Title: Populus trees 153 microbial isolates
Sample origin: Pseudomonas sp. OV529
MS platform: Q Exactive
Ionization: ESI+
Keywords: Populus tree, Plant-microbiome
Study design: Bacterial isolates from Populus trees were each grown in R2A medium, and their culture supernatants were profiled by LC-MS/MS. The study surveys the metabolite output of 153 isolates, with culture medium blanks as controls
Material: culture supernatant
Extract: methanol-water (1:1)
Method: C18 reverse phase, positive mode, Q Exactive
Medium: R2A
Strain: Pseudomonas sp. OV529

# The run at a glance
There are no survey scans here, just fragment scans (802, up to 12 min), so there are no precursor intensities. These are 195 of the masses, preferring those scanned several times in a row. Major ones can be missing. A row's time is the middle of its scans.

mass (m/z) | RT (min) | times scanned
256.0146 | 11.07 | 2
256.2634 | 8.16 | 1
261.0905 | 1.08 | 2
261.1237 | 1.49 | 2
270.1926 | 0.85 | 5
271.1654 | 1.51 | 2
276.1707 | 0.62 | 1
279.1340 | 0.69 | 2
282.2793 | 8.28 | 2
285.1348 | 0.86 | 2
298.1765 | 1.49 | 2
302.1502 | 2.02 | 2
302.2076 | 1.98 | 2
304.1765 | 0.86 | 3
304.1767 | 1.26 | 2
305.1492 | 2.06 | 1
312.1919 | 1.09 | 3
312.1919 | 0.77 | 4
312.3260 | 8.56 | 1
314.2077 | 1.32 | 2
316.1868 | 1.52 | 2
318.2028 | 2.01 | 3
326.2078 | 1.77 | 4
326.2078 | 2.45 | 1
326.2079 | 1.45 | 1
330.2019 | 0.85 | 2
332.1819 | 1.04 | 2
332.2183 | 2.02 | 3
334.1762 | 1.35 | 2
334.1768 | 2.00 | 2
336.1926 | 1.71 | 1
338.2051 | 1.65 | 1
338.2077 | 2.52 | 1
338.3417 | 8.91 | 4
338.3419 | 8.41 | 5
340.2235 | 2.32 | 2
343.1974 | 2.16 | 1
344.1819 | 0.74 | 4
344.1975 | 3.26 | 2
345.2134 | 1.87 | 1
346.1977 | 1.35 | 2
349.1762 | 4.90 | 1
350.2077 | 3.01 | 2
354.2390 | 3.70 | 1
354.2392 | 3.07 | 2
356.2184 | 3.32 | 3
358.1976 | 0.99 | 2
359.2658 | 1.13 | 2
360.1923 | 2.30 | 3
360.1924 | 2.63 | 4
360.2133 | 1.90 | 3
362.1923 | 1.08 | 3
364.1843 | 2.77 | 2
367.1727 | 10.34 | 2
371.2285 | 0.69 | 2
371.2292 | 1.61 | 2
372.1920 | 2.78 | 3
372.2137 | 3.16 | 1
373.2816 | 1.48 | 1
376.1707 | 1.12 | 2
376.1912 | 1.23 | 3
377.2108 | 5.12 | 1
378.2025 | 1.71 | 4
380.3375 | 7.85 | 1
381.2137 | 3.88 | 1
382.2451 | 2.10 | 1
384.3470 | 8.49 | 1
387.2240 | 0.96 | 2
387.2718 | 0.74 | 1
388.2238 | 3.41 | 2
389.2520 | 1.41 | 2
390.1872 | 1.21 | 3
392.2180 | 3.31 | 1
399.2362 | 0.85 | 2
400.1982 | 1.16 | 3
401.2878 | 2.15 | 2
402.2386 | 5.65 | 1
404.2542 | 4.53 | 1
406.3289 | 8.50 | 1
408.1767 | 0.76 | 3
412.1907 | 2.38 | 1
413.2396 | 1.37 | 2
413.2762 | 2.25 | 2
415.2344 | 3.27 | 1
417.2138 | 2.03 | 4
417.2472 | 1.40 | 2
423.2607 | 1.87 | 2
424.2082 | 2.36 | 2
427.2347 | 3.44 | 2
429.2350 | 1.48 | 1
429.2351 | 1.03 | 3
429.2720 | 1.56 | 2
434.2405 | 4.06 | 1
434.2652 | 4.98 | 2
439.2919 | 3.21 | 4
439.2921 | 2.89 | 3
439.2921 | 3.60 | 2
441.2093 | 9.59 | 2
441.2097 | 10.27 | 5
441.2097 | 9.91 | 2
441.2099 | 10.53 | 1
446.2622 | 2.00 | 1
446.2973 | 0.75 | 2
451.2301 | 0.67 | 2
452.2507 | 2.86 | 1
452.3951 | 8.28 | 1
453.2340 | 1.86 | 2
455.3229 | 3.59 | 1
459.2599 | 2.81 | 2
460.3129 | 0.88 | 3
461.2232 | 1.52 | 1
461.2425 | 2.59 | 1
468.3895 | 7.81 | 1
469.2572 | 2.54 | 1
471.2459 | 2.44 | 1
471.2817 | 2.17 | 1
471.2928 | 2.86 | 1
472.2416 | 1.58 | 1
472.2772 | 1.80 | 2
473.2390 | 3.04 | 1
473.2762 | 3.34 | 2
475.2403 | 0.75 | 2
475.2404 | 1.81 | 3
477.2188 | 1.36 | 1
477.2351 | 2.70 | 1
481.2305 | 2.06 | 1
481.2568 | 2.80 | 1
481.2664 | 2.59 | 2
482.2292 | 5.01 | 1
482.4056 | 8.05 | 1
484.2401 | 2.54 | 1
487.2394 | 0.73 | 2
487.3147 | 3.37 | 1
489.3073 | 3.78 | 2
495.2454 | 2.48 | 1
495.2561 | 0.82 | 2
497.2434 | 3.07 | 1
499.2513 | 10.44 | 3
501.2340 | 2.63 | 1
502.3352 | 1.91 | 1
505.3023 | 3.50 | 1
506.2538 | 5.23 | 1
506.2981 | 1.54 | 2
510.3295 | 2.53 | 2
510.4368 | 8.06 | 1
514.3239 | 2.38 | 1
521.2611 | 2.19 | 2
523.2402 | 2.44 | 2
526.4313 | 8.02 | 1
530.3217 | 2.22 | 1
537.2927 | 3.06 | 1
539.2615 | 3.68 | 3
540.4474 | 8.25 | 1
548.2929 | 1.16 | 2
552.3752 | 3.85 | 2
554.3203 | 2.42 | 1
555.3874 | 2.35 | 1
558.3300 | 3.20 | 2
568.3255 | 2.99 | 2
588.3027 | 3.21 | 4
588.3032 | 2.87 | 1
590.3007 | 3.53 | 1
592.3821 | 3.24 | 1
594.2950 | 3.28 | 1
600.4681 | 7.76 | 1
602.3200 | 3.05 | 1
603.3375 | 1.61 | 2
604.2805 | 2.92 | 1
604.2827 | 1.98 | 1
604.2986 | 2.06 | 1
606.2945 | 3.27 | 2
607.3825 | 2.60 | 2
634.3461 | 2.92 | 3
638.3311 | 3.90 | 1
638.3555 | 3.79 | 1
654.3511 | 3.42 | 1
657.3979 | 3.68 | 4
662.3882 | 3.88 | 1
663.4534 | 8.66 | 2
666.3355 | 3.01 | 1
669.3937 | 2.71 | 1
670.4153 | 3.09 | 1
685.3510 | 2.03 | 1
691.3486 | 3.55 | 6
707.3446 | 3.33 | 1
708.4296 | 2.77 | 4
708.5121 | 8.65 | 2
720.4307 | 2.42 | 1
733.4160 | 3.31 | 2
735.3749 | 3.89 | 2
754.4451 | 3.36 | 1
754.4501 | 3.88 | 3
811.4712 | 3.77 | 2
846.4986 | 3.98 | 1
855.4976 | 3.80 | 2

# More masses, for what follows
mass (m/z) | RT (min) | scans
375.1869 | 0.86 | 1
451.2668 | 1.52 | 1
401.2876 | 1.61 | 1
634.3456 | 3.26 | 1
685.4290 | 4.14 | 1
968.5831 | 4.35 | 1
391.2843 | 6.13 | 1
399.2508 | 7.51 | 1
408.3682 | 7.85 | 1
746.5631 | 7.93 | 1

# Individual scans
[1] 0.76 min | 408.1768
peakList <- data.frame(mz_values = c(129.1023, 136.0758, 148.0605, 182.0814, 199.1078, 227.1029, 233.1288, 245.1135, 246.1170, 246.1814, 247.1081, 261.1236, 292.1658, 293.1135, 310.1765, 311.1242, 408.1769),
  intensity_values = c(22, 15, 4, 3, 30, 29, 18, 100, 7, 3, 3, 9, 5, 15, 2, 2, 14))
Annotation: [M+H]+ of C19H25N3O7; a weak lead is Pro-Glu-Tyr, O=C(O)CCC(NC(=O)C1CCCN1)C(=O)NC(Cc1ccc(O)cc1)C(=O)O or something close to it. (p = 0.52).
Candidates for C19H25N3O7 [M+H]+, with the chance of each: Pro-Glu-Tyr, O=C(O)CCC(NC(=O)C1CCCN1)C(=O)NC(Cc1ccc(O)cc1)C(=O)O, p=0.30; not listed, p=0.70
Peak assignments: 408.1769: C19H26N3O7+ precursor; 293.1135: C14H17N2O5+; 292.1658: C15H22N3O3+; 261.1236: C14H17N2O3+; 245.1135: C10H17N2O5+; 233.1288: C13H17N2O2+; 227.1029: C10H15N2O4+; 199.1078: C9H15N2O3+; 136.0758: C8H10NO+

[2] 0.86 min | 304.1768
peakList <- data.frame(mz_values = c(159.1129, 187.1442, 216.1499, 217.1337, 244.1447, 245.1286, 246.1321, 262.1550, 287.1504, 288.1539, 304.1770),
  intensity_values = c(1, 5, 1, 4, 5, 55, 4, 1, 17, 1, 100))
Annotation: [M+H]+ of C15H21N5O2; a weak lead is N=C(N)NCCCC1NC(=O)C(Cc2ccccc2)NC1=O or something close to it. (p = 0.65).
Peak assignments: 304.1770: C15H22N5O2+ precursor; 287.1504: C15H19N4O2+ loss of NH3; 245.1286: C14H17N2O2+ loss of CH5N3; 244.1447: C14H18N3O+ loss of CH4N2O; 217.1337: C13H17N2O+ loss of C2H5N3O; 187.1442: C9H19N2O2+

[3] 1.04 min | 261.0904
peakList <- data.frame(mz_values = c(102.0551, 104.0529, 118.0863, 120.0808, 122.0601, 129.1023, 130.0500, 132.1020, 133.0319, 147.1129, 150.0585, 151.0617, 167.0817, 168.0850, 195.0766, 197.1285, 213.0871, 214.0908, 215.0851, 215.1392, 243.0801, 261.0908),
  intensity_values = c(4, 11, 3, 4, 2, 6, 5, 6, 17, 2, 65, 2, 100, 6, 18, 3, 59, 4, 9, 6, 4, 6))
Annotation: Tentative: PyroGlu-Met (C10H16N2O4S, [M+H]+), CSCCC(NC(=O)C1CCC(=O)N1)C(=O)O, or a close isomer.
Peak assignments: 261.0908: C10H17N2O4S+ precursor; 243.0801: C10H15N2O3S+ loss of H2O; 215.0851: C9H15N2O2S+ loss of CH2O2; 213.0871: C9H13N2O4+ loss of CH4S; 195.0766: C9H11N2O3+; 167.0817: C8H11N2O2+ loss of C2H6O2S; 150.0585: C5H12NO2S+; 133.0319: C5H9O2S+; 132.1020: C6H14NO2+; 130.0500: C5H8NO3+; 122.0601: C7H8NO+; 118.0863: C5H12NO2+; 104.0529: C4H10NS+; 102.0551: C4H8NO2+

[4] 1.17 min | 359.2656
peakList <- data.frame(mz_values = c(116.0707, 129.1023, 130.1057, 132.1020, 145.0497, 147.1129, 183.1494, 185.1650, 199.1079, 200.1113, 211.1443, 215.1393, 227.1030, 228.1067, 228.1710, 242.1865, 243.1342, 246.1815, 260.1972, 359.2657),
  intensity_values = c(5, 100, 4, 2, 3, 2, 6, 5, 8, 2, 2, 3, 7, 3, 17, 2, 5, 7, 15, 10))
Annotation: [M+H]+ of C17H34N4O4; a weak lead is Ile-Lys-Val, CCC(C)C(N)C(=O)NC(CCCCN)C(=O)NC(C(=O)O)C(C)C or something close to it. (p = 0.51).
Peak assignments: 359.2657: C17H35N4O4+ precursor; 260.1972: C12H26N3O3+ loss of C5H9NO; 246.1815: C11H24N3O3+; 243.1342: C11H19N2O4+; 228.1710: C11H22N3O2+; 199.1079: C9H15N2O3+; 185.1650: C10H21N2O+; 183.1494: C10H19N2O+; 116.0707: C5H10NO2+

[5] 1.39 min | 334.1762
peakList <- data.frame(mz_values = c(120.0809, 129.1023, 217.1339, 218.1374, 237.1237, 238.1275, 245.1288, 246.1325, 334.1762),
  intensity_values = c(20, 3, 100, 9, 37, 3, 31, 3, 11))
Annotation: [M+H]+ of C17H23N3O4; a weak lead is Pro-Phe-Ala, CC(NC(=O)C(Cc1ccccc1)NC(=O)C1CCCN1)C(=O)O or something close to it. (p = 0.52).
Candidates for C17H23N3O4 [M+H]+, with the chance of each: Pro-Phe-Ala, CC(NC(=O)C(Cc1ccccc1)NC(=O)C1CCCN1)C(=O)O, p=0.35; not listed, p=0.65
Peak assignments: 334.1762: C17H24N3O4+ precursor; 245.1288: C14H17N2O2+ loss of C3H7NO2; 237.1237: C12H17N2O3+ loss of C5H7NO; 217.1339: C13H17N2O+

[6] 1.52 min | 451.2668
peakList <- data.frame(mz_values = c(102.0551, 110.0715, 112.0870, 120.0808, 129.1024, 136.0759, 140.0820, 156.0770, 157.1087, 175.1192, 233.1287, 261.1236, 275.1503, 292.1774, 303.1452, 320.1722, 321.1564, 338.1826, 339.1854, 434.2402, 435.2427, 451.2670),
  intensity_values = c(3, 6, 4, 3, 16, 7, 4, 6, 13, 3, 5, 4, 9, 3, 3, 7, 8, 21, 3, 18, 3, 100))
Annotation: [M+H]+ of C21H34N6O5; a weak lead is Arg-Tyr-Ile, CCC(C)C(NC(=O)C(Cc1ccc(O)cc1)NC(=O)C(N)CCCN=C(N)N)C(=O)O or something close to it. (p = 0.52).
Candidates for C21H34N6O5 [M+H]+, with the chance of each: Arg-Tyr-Ile, CCC(C)C(NC(=O)C(Cc1ccc(O)cc1)NC(=O)C(N)CCCN=C(N)N)C(=O)O, p=0.05; Arg-Tyr-Leu, CC(C)CC(NC(=O)C(Cc1ccc(O)cc1)NC(=O)C(N)CCCN=C(N)N)C(=O)O, p=0.05; not listed, p=0.90
Peak assignments: 451.2670: C21H35N6O5+ precursor; 434.2402: C21H32N5O5+ loss of NH3; 338.1826: C15H24N5O4+; 321.1564: C15H21N4O4+; 320.1722: C15H22N5O3+; 303.1452: C15H19N4O3+; 292.1774: C14H22N5O2+; 275.1503: C14H19N4O2+; 261.1236: C14H17N2O3+; 233.1287: C13H17N2O2+; 175.1192: C6H15N4O2+; 157.1087: C6H13N4O+; 156.0770: C6H10N3O2+; 140.0820: C6H10N3O+; 136.0759: C8H10NO+; 112.0870: C5H10N3+; 110.0715: C5H8N3+; 102.0551: C4H8NO2+

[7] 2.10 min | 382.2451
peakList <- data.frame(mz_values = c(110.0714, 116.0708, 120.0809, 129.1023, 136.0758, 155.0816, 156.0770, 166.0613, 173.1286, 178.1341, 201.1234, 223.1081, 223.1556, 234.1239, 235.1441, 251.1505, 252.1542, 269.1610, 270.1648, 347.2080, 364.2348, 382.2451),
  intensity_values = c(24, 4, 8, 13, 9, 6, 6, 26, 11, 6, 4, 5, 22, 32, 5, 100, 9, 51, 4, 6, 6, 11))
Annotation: [M+H]+ of C18H31N5O4; a weak lead is CCC(C)C(N)C(=O)NC(Cc1cnc[nH]1)C(=O)NC(CC(C)C)C(=O)O or something close to it. (p = 0.52).
Peak assignments: 382.2451: C18H32N5O4+ precursor; 364.2348: C18H30N5O3+ loss of H2O; 347.2080: C18H27N4O3+ loss of H2O + NH3; 269.1610: C12H21N4O3+; 251.1505: C12H19N4O2+; 235.1441: C13H19N2O2+; 234.1239: C12H16N3O2+; 223.1556: C11H19N4O+; 223.1081: C11H15N2O3+; 201.1234: C9H17N2O3+; 178.1341: C10H16N3+; 173.1286: C8H17N2O2+; 166.0613: C7H8N3O2+; 156.0770: C6H10N3O2+; 155.0816: C7H11N2O2+; 136.0758: C8H10NO+; 116.0708: C5H10NO2+; 110.0714: C5H8N3+

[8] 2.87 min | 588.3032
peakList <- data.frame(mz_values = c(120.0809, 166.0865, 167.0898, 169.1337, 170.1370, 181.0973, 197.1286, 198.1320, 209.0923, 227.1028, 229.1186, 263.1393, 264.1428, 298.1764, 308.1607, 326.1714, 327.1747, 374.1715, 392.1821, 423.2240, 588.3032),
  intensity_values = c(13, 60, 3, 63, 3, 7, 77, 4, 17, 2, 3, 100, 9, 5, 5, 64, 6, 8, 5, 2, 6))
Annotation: Likely CC(C)C(NC(=O)C1CCCN1)C(=O)NC(CCC(=O)O)C(=O)N1CCCC1C(=O)NC(Cc1ccccc1)C(=O)O or a close isomer (C29H41N5O8, [M+H]+). (p = 0.80).
Peak assignments: 588.3032: C29H42N5O8+ precursor; 392.1821: C19H26N3O6+; 374.1715: C19H24N3O5+; 326.1714: C15H24N3O5+; 308.1607: C15H22N3O4+; 298.1764: C14H24N3O4+; 263.1393: C14H19N2O3+; 209.0923: C10H13N2O3+; 197.1286: C10H17N2O2+; 181.0973: C9H13N2O2+; 169.1337: C9H17N2O+; 166.0865: C9H12NO2+

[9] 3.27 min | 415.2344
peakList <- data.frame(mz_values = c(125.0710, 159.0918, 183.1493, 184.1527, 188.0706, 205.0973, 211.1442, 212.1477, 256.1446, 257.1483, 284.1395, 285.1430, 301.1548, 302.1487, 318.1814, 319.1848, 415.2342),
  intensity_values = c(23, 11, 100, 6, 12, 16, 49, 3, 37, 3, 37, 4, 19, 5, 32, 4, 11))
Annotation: [M+H]+ of C22H30N4O4; a weak lead is CC(C)CC(NC(=O)C1CCCN1)C(=O)NC(Cc1c[nH]c2ccccc12)C(=O)O or something close to it. (p = 0.51).
Peak assignments: 415.2342: C22H31N4O4+ precursor; 318.1814: C17H24N3O3+ loss of C5H7NO; 301.1548: C17H21N2O3+; 284.1395: C16H18N3O2+; 256.1446: C15H18N3O+; 211.1442: C11H19N2O2+; 205.0973: C11H13N2O2+; 188.0706: C11H10NO2+; 183.1493: C10H19N2O+; 159.0918: C10H11N2+; 125.0710: C6H9N2O+

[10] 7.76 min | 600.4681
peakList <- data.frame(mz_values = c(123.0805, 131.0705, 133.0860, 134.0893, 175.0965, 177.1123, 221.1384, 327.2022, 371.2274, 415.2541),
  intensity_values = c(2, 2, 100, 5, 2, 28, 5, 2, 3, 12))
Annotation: Likely Polidocanol, CCCCCCCCCCCCOCCOCCOCCOCCOCCOCCOCCOCCOCCO or a close isomer (C30H62O10, [M+NH4]+). (p = 0.76). Class: Organooxygen compounds.
Peak assignments: 415.2541: C18H39O10+; 221.1384: C10H21O5+; 177.1123: C8H17O4+; 133.0860: C6H13O3+

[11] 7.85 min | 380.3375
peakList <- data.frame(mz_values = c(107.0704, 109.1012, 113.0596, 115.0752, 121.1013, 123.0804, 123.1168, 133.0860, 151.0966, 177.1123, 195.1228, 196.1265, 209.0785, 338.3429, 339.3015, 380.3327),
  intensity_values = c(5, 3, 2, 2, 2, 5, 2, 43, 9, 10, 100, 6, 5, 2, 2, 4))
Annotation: [M+NH4]+ of C20H42O5; a weak lead is 3,6,9,12-Tetraoxatetracosan-1-ol, CCCCCCCCCCCCOCCOCCOCCOCCO or something close to it. (p = 0.55). Class: Organooxygen compounds.
Peak assignments: 195.1228: C8H19O5+; 151.0966: C6H15O4+; 123.0804: C8H11O+; 107.0704: C4H11O3+

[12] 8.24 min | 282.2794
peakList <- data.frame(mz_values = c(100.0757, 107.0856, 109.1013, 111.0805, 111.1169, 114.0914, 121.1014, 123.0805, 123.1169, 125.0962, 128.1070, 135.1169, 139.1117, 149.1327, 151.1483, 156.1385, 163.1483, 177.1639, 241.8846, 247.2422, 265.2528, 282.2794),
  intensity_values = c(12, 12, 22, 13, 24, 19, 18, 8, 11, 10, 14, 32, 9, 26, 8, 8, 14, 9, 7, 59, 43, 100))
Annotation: A weak lead: FA 18:1 amide, C18H35NO, [M+H]+. (p = 0.52).
Peak assignments: 282.2794: C18H36NO+ precursor; 265.2528: C18H33O+ loss of NH3; 247.2422: C18H31+ loss of H2O + NH3; 156.1385: C9H18NO+; 151.1483: C11H19+; 149.1327: C11H17+; 139.1117: C9H15O+; 135.1169: C10H15+; 128.1070: C7H14NO+; 125.0962: C8H13O+; 123.1169: C9H15+; 123.0805: C8H11O+; 121.1014: C9H13+; 114.0914: C6H12NO+; 111.1169: C8H15+; 111.0805: C7H11O+; 109.1013: C8H13+; 107.0856: C8H11+; 100.0757: C5H10NO+

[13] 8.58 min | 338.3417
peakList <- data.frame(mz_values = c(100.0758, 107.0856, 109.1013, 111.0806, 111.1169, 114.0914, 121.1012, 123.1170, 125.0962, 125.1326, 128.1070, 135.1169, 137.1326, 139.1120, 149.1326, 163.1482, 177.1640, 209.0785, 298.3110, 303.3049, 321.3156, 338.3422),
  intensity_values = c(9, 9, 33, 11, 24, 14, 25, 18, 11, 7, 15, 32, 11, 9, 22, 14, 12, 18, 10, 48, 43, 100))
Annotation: [M+H]+ of C22H43NO. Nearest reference: FA 22:1 amide; the fit is partial. Double-bond position and branching are not determined.
Peak assignments: 338.3422: C22H44NO+ precursor; 321.3156: C22H41O+ loss of NH3; 303.3049: C22H39+ loss of H2O + NH3; 177.1640: C13H21+; 163.1482: C12H19+; 149.1326: C11H17+; 139.1120: C9H15O+; 137.1326: C10H17+; 135.1169: C10H15+; 128.1070: C7H14NO+; 125.1326: C9H17+; 123.1170: C9H15+; 121.1012: C9H13+; 114.0914: C6H12NO+; 111.1169: C8H15+; 109.1013: C8H13+

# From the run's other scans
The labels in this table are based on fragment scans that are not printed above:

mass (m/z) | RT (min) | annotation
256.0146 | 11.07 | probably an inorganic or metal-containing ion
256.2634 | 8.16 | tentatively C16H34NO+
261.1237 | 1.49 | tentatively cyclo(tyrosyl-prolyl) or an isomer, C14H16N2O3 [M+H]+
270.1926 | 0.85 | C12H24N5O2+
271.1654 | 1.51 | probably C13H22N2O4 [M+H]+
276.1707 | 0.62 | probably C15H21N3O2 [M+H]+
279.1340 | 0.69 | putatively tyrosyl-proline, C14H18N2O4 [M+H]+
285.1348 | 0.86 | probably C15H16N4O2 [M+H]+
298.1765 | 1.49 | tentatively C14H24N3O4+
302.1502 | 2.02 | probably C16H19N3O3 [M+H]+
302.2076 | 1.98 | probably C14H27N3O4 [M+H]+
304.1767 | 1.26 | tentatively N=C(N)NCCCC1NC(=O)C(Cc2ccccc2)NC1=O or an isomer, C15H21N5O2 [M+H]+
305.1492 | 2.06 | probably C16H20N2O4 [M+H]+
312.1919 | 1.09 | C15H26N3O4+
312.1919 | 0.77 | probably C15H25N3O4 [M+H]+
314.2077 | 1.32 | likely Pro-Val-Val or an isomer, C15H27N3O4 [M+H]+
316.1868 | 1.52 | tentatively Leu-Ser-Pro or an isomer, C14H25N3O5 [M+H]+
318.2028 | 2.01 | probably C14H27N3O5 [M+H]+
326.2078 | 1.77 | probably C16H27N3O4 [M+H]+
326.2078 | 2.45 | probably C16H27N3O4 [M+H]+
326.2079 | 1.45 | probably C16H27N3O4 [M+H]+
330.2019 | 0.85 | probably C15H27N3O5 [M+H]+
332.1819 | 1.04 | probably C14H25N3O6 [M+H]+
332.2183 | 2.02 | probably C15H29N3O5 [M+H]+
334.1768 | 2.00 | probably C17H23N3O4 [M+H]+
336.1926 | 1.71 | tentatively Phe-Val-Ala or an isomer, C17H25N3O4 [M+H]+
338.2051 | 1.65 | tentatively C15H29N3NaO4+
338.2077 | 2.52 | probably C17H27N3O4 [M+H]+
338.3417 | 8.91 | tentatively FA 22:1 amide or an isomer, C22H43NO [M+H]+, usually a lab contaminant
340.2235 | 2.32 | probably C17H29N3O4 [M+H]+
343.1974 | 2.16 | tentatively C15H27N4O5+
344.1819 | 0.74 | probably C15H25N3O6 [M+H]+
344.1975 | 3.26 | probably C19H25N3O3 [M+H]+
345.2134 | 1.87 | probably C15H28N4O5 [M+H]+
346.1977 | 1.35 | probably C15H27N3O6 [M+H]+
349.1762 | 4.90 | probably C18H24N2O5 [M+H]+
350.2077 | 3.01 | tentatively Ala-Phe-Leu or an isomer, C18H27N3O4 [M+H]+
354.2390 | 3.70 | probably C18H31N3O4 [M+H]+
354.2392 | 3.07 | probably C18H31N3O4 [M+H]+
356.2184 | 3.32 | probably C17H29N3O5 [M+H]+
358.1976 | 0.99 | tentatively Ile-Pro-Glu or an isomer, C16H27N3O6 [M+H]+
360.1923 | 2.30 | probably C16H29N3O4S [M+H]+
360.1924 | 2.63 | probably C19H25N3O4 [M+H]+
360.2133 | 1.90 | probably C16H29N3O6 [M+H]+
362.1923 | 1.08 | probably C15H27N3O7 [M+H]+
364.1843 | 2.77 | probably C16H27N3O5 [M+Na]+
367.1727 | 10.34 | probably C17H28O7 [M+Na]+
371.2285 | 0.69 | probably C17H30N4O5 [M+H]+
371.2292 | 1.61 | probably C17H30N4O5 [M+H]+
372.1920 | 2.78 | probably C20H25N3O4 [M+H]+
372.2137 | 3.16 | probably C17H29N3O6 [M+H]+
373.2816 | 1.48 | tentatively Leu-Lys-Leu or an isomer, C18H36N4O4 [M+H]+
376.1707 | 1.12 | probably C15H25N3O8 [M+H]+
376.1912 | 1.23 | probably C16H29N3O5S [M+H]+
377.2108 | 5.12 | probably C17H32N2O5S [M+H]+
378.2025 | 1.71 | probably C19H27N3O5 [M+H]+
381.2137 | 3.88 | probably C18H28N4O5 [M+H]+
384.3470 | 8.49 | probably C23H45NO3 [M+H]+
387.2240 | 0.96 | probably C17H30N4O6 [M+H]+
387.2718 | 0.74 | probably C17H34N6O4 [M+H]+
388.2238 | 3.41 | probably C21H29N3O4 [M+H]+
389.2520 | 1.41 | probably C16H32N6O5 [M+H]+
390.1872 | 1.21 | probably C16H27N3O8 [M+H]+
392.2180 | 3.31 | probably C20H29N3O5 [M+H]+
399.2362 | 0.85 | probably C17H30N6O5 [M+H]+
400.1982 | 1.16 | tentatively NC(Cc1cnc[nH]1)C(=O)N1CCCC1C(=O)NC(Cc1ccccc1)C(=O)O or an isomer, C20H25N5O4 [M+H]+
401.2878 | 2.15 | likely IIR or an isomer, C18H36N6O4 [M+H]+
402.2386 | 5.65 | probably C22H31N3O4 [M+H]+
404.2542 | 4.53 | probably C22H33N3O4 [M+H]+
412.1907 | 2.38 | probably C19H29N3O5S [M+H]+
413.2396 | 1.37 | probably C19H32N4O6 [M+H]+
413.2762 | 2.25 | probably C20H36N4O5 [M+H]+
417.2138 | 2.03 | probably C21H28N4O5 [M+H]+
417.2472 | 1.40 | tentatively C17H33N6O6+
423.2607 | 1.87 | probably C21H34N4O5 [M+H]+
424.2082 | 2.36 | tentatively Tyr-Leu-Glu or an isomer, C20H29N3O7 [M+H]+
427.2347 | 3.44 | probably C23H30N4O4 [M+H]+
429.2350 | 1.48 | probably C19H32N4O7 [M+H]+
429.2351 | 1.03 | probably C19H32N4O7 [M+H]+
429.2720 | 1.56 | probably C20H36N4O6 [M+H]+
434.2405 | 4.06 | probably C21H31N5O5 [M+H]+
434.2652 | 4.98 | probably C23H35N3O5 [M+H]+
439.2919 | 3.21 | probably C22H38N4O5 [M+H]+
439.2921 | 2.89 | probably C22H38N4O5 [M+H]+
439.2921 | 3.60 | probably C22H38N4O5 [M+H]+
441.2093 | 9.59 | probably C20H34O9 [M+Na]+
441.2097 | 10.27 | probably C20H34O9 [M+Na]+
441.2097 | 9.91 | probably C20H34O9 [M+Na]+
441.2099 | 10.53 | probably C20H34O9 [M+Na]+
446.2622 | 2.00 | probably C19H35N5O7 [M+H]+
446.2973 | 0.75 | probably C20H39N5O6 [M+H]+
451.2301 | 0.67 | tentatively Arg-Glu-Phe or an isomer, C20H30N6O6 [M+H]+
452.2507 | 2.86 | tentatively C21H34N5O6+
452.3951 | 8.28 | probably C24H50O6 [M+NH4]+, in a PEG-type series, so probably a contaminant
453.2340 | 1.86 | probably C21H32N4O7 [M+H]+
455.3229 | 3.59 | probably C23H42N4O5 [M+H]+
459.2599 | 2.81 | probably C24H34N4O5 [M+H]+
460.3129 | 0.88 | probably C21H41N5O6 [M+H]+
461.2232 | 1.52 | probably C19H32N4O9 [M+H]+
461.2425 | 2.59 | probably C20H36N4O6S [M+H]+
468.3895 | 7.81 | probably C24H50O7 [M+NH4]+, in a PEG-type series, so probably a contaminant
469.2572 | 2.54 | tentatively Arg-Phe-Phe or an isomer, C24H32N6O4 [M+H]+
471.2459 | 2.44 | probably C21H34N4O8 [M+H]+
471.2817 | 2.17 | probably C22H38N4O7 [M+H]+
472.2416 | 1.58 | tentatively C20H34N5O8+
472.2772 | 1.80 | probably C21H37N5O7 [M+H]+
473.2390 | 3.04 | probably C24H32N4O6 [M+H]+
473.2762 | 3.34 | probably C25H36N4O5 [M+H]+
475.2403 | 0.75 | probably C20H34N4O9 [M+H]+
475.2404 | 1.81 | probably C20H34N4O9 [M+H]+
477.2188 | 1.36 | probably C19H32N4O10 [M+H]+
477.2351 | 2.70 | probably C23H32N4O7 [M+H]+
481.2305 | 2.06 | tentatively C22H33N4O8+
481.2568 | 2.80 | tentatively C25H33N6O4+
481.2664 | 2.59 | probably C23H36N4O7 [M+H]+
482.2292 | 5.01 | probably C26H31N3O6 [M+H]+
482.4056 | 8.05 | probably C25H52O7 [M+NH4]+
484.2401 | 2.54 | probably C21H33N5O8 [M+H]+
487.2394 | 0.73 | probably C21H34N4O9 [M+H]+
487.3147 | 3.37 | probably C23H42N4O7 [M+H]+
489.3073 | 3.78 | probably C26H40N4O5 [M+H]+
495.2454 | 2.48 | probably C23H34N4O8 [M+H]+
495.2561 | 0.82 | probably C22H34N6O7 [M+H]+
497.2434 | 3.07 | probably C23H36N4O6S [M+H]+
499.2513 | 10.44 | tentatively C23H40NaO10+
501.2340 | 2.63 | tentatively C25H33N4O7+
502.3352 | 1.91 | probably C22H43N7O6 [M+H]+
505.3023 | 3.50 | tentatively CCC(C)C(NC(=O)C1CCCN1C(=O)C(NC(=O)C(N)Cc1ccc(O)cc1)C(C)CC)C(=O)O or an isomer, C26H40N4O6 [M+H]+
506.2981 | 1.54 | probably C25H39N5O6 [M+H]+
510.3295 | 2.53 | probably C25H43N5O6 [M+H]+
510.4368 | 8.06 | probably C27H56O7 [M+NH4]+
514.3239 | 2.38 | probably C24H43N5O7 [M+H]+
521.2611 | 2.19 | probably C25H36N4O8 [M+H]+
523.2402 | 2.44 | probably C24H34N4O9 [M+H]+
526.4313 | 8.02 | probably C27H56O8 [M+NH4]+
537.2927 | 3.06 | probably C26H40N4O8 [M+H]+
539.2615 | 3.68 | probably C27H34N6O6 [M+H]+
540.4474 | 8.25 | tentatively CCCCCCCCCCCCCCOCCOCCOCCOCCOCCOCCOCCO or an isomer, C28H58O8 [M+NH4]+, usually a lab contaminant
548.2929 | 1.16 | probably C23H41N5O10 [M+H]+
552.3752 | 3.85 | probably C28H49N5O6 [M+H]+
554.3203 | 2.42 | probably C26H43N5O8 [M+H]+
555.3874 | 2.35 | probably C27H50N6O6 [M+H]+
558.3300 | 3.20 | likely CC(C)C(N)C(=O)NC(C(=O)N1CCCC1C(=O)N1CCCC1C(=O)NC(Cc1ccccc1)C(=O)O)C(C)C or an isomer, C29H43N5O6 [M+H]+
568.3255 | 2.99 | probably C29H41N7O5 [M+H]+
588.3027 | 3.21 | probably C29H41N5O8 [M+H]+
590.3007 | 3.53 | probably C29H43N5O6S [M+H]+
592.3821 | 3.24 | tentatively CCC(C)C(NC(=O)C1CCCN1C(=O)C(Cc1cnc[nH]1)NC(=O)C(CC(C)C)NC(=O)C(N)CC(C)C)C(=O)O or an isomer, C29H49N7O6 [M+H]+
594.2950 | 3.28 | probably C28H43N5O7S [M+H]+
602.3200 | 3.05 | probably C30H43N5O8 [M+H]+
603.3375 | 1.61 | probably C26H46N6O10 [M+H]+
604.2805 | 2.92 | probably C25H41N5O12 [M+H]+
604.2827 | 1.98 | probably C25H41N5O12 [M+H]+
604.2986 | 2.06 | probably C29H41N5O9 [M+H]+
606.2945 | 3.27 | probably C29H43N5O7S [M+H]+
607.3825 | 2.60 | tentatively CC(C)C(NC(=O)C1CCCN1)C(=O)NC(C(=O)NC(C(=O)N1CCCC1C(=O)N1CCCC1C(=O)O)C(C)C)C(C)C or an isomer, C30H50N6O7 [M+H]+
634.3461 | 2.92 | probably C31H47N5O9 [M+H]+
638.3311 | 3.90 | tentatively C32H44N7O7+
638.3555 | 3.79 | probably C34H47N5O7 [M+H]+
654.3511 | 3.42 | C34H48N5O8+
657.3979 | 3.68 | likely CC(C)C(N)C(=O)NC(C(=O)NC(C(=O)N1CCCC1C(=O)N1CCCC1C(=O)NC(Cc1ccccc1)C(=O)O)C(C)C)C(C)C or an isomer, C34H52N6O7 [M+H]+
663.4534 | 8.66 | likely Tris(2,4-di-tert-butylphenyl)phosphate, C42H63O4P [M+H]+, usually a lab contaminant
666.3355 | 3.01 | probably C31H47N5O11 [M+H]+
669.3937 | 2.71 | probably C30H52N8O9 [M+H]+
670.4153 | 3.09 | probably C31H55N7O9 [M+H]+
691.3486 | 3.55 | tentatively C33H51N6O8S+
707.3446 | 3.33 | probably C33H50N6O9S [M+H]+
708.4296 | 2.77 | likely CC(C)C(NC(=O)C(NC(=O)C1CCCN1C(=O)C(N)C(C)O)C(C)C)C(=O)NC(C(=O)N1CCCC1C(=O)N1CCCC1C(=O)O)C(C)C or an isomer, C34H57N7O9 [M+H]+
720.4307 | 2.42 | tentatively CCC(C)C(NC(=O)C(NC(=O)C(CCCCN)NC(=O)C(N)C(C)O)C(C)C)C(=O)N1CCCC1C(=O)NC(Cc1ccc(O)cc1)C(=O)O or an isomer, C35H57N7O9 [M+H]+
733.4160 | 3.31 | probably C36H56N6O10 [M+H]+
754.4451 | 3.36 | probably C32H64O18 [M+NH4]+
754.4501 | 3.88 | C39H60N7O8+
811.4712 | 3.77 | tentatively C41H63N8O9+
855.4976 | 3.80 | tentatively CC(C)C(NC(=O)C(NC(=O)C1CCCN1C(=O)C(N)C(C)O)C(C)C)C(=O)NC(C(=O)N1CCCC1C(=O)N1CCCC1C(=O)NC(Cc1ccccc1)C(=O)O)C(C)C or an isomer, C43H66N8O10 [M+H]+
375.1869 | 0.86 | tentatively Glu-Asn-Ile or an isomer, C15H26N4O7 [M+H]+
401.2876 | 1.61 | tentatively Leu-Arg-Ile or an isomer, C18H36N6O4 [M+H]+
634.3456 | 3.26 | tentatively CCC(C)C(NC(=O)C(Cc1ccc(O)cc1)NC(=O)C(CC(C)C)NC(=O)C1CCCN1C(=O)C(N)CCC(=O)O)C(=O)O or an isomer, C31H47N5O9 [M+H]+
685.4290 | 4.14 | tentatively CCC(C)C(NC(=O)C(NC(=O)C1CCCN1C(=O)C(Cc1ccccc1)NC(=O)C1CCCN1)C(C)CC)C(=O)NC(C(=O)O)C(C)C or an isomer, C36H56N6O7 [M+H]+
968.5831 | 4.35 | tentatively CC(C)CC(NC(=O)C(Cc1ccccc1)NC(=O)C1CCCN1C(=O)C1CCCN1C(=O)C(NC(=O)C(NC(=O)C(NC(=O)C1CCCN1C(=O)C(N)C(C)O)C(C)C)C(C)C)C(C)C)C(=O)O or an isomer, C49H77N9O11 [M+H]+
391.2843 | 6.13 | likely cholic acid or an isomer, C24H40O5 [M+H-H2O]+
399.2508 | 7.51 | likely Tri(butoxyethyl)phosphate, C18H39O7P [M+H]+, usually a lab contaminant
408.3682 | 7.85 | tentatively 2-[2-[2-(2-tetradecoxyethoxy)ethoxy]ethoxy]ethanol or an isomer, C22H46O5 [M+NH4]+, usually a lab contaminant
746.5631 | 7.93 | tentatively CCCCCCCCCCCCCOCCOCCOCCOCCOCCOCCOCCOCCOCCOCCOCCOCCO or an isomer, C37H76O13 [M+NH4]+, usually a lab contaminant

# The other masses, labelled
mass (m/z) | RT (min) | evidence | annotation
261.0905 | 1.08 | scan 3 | tentatively PyroGlu-Met or an isomer, C10H16N2O4S [M+H]+
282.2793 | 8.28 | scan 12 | tentatively FA 18:1 amide, C18H35NO [M+H]+, usually a lab contaminant
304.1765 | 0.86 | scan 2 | tentatively N=C(N)NCCCC1NC(=O)C(Cc2ccccc2)NC1=O or an isomer, C15H21N5O2 [M+H]+
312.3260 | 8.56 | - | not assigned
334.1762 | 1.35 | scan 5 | tentatively Pro-Phe-Ala or an isomer, C17H23N3O4 [M+H]+
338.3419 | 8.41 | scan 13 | tentatively FA 22:1 amide or an isomer, C22H43NO [M+H]+, usually a lab contaminant
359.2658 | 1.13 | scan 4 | tentatively Ile-Lys-Val or an isomer, C17H34N4O4 [M+H]+
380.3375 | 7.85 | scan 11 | tentatively 3,6,9,12-Tetraoxatetracosan-1-ol or an isomer, C20H42O5 [M+NH4]+, usually a lab contaminant
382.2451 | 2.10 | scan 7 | tentatively CCC(C)C(N)C(=O)NC(Cc1cnc[nH]1)C(=O)NC(CC(C)C)C(=O)O or an isomer, C18H31N5O4 [M+H]+
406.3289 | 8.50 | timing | probably [M+Na]+ of the molecule that gives 384.3470 (C23H45NO3)
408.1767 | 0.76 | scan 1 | tentatively Pro-Glu-Tyr or an isomer, C19H25N3O7 [M+H]+
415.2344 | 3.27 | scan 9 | tentatively CC(C)CC(NC(=O)C1CCCN1)C(=O)NC(Cc1c[nH]c2ccccc12)C(=O)O or an isomer, C22H30N4O4 [M+H]+
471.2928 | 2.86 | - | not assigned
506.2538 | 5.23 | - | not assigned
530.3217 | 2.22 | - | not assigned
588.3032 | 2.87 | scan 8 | likely CC(C)C(NC(=O)C1CCCN1)C(=O)NC(CCC(=O)O)C(=O)N1CCCC1C(=O)NC(Cc1ccccc1)C(=O)O or an isomer, C29H41N5O8 [M+H]+
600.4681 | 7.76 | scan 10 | likely Polidocanol or an isomer, C30H62O10 [M+NH4]+, usually a lab contaminant
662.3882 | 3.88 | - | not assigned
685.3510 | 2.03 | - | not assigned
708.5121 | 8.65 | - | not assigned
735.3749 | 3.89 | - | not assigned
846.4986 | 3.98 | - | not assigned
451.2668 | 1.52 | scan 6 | tentatively Arg-Tyr-Ile or an isomer, C21H34N6O5 [M+H]+

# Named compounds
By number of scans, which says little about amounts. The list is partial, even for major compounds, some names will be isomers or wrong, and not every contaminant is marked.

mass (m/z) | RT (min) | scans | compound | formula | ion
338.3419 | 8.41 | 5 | tentatively FA 22:1 amide or an isomer, usually a lab contaminant | C22H43NO | [M+H]+
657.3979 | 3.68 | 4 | likely CC(C)C(N)C(=O)NC(C(=O)NC(C(=O)N1CCCC1C(=O)N1CCCC1C(=O)NC(Cc1ccccc1)C(=O)O)C(C)C)C(C)C or an isomer | C34H52N6O7 | [M+H]+
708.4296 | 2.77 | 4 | likely CC(C)C(NC(=O)C(NC(=O)C1CCCN1C(=O)C(N)C(C)O)C(C)C)C(=O)NC(C(=O)N1CCCC1C(=O)N1CCCC1C(=O)O)C(C)C or an isomer | C34H57N7O9 | [M+H]+
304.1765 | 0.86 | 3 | tentatively N=C(N)NCCCC1NC(=O)C(Cc2ccccc2)NC1=O or an isomer | C15H21N5O2 | [M+H]+
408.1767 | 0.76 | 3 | tentatively Pro-Glu-Tyr or an isomer | C19H25N3O7 | [M+H]+
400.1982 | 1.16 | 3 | tentatively NC(Cc1cnc[nH]1)C(=O)N1CCCC1C(=O)NC(Cc1ccccc1)C(=O)O or an isomer | C20H25N5O4 | [M+H]+
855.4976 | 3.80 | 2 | tentatively CC(C)C(NC(=O)C(NC(=O)C1CCCN1C(=O)C(N)C(C)O)C(C)C)C(=O)NC(C(=O)N1CCCC1C(=O)N1CCCC1C(=O)NC(Cc1ccccc1)C(=O)O)C(C)C or an isomer | C43H66N8O10 | [M+H]+
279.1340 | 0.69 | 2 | putatively tyrosyl-proline | C14H18N2O4 | [M+H]+
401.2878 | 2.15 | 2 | likely IIR or an isomer | C18H36N6O4 | [M+H]+
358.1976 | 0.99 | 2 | tentatively Ile-Pro-Glu or an isomer | C16H27N3O6 | [M+H]+
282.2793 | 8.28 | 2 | tentatively FA 18:1 amide, usually a lab contaminant | C18H35NO | [M+H]+
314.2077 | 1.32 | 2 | likely Pro-Val-Val or an isomer | C15H27N3O4 | [M+H]+
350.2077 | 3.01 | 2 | tentatively Ala-Phe-Leu or an isomer | C18H27N3O4 | [M+H]+
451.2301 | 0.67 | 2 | tentatively Arg-Glu-Phe or an isomer | C20H30N6O6 | [M+H]+
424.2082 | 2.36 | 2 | tentatively Tyr-Leu-Glu or an isomer | C20H29N3O7 | [M+H]+
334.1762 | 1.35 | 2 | tentatively Pro-Phe-Ala or an isomer | C17H23N3O4 | [M+H]+
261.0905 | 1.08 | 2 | tentatively PyroGlu-Met or an isomer | C10H16N2O4S | [M+H]+
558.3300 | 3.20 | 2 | likely CC(C)C(N)C(=O)NC(C(=O)N1CCCC1C(=O)N1CCCC1C(=O)NC(Cc1ccccc1)C(=O)O)C(C)C or an isomer | C29H43N5O6 | [M+H]+
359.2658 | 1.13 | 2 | tentatively Ile-Lys-Val or an isomer | C17H34N4O4 | [M+H]+
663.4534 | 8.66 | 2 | likely Tris(2,4-di-tert-butylphenyl)phosphate, usually a lab contaminant | C42H63O4P | [M+H]+
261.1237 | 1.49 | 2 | tentatively cyclo(tyrosyl-prolyl) or an isomer | C14H16N2O3 | [M+H]+
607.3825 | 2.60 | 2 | tentatively CC(C)C(NC(=O)C1CCCN1)C(=O)NC(C(=O)NC(C(=O)N1CCCC1C(=O)N1CCCC1C(=O)O)C(C)C)C(C)C or an isomer | C30H50N6O7 | [M+H]+
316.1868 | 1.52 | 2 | tentatively Leu-Ser-Pro or an isomer | C14H25N3O5 | [M+H]+
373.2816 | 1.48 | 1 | tentatively Leu-Lys-Leu or an isomer | C18H36N4O4 | [M+H]+
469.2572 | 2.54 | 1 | tentatively Arg-Phe-Phe or an isomer | C24H32N6O4 | [M+H]+
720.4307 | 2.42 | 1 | tentatively CCC(C)C(NC(=O)C(NC(=O)C(CCCCN)NC(=O)C(N)C(C)O)C(C)C)C(=O)N1CCCC1C(=O)NC(Cc1ccc(O)cc1)C(=O)O or an isomer | C35H57N7O9 | [M+H]+
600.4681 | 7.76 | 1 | likely Polidocanol or an isomer, usually a lab contaminant | C30H62O10 | [M+NH4]+
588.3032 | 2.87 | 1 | likely CC(C)C(NC(=O)C1CCCN1)C(=O)NC(CCC(=O)O)C(=O)N1CCCC1C(=O)NC(Cc1ccccc1)C(=O)O or an isomer | C29H41N5O8 | [M+H]+
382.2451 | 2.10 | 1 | tentatively CCC(C)C(N)C(=O)NC(Cc1cnc[nH]1)C(=O)NC(CC(C)C)C(=O)O or an isomer | C18H31N5O4 | [M+H]+
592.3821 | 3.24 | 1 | tentatively CCC(C)C(NC(=O)C1CCCN1C(=O)C(Cc1cnc[nH]1)NC(=O)C(CC(C)C)NC(=O)C(N)CC(C)C)C(=O)O or an isomer | C29H49N7O6 | [M+H]+
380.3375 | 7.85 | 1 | tentatively 3,6,9,12-Tetraoxatetracosan-1-ol or an isomer, usually a lab contaminant | C20H42O5 | [M+NH4]+
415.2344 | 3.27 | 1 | tentatively CC(C)CC(NC(=O)C1CCCN1)C(=O)NC(Cc1c[nH]c2ccccc12)C(=O)O or an isomer | C22H30N4O4 | [M+H]+
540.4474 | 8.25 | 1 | tentatively CCCCCCCCCCCCCCOCCOCCOCCOCCOCCOCCOCCO or an isomer, usually a lab contaminant | C28H58O8 | [M+NH4]+
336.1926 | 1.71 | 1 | tentatively Phe-Val-Ala or an isomer | C17H25N3O4 | [M+H]+
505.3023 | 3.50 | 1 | tentatively CCC(C)C(NC(=O)C1CCCN1C(=O)C(NC(=O)C(N)Cc1ccc(O)cc1)C(C)CC)C(=O)O or an isomer | C26H40N4O6 | [M+H]+
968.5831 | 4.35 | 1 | tentatively CC(C)CC(NC(=O)C(Cc1ccccc1)NC(=O)C1CCCN1C(=O)C1CCCN1C(=O)C(NC(=O)C(NC(=O)C(NC(=O)C1CCCN1C(=O)C(N)C(C)O)C(C)C)C(C)C)C(C)C)C(=O)O or an isomer | C49H77N9O11 | [M+H]+
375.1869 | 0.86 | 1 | tentatively Glu-Asn-Ile or an isomer | C15H26N4O7 | [M+H]+
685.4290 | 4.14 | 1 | tentatively CCC(C)C(NC(=O)C(NC(=O)C1CCCN1C(=O)C(Cc1ccccc1)NC(=O)C1CCCN1)C(C)CC)C(=O)NC(C(=O)O)C(C)C or an isomer | C36H56N6O7 | [M+H]+
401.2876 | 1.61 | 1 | tentatively Leu-Arg-Ile or an isomer | C18H36N6O4 | [M+H]+
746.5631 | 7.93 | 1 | tentatively CCCCCCCCCCCCCOCCOCCOCCOCCOCCOCCOCCOCCOCCOCCOCCOCCO or an isomer, usually a lab contaminant | C37H76O13 | [M+NH4]+
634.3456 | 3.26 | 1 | tentatively CCC(C)C(NC(=O)C(Cc1ccc(O)cc1)NC(=O)C(CC(C)C)NC(=O)C1CCCN1C(=O)C(N)CCC(=O)O)C(=O)O or an isomer | C31H47N5O9 | [M+H]+
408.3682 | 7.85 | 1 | tentatively 2-[2-[2-(2-tetradecoxyethoxy)ethoxy]ethoxy]ethanol or an isomer, usually a lab contaminant | C22H46O5 | [M+NH4]+
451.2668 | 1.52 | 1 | tentatively Arg-Tyr-Ile or an isomer | C21H34N6O5 | [M+H]+
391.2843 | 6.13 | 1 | likely cholic acid or an isomer | C24H40O5 | [M+H-H2O]+
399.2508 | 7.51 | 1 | likely Tri(butoxyethyl)phosphate, usually a lab contaminant | C18H39O7P | [M+H]+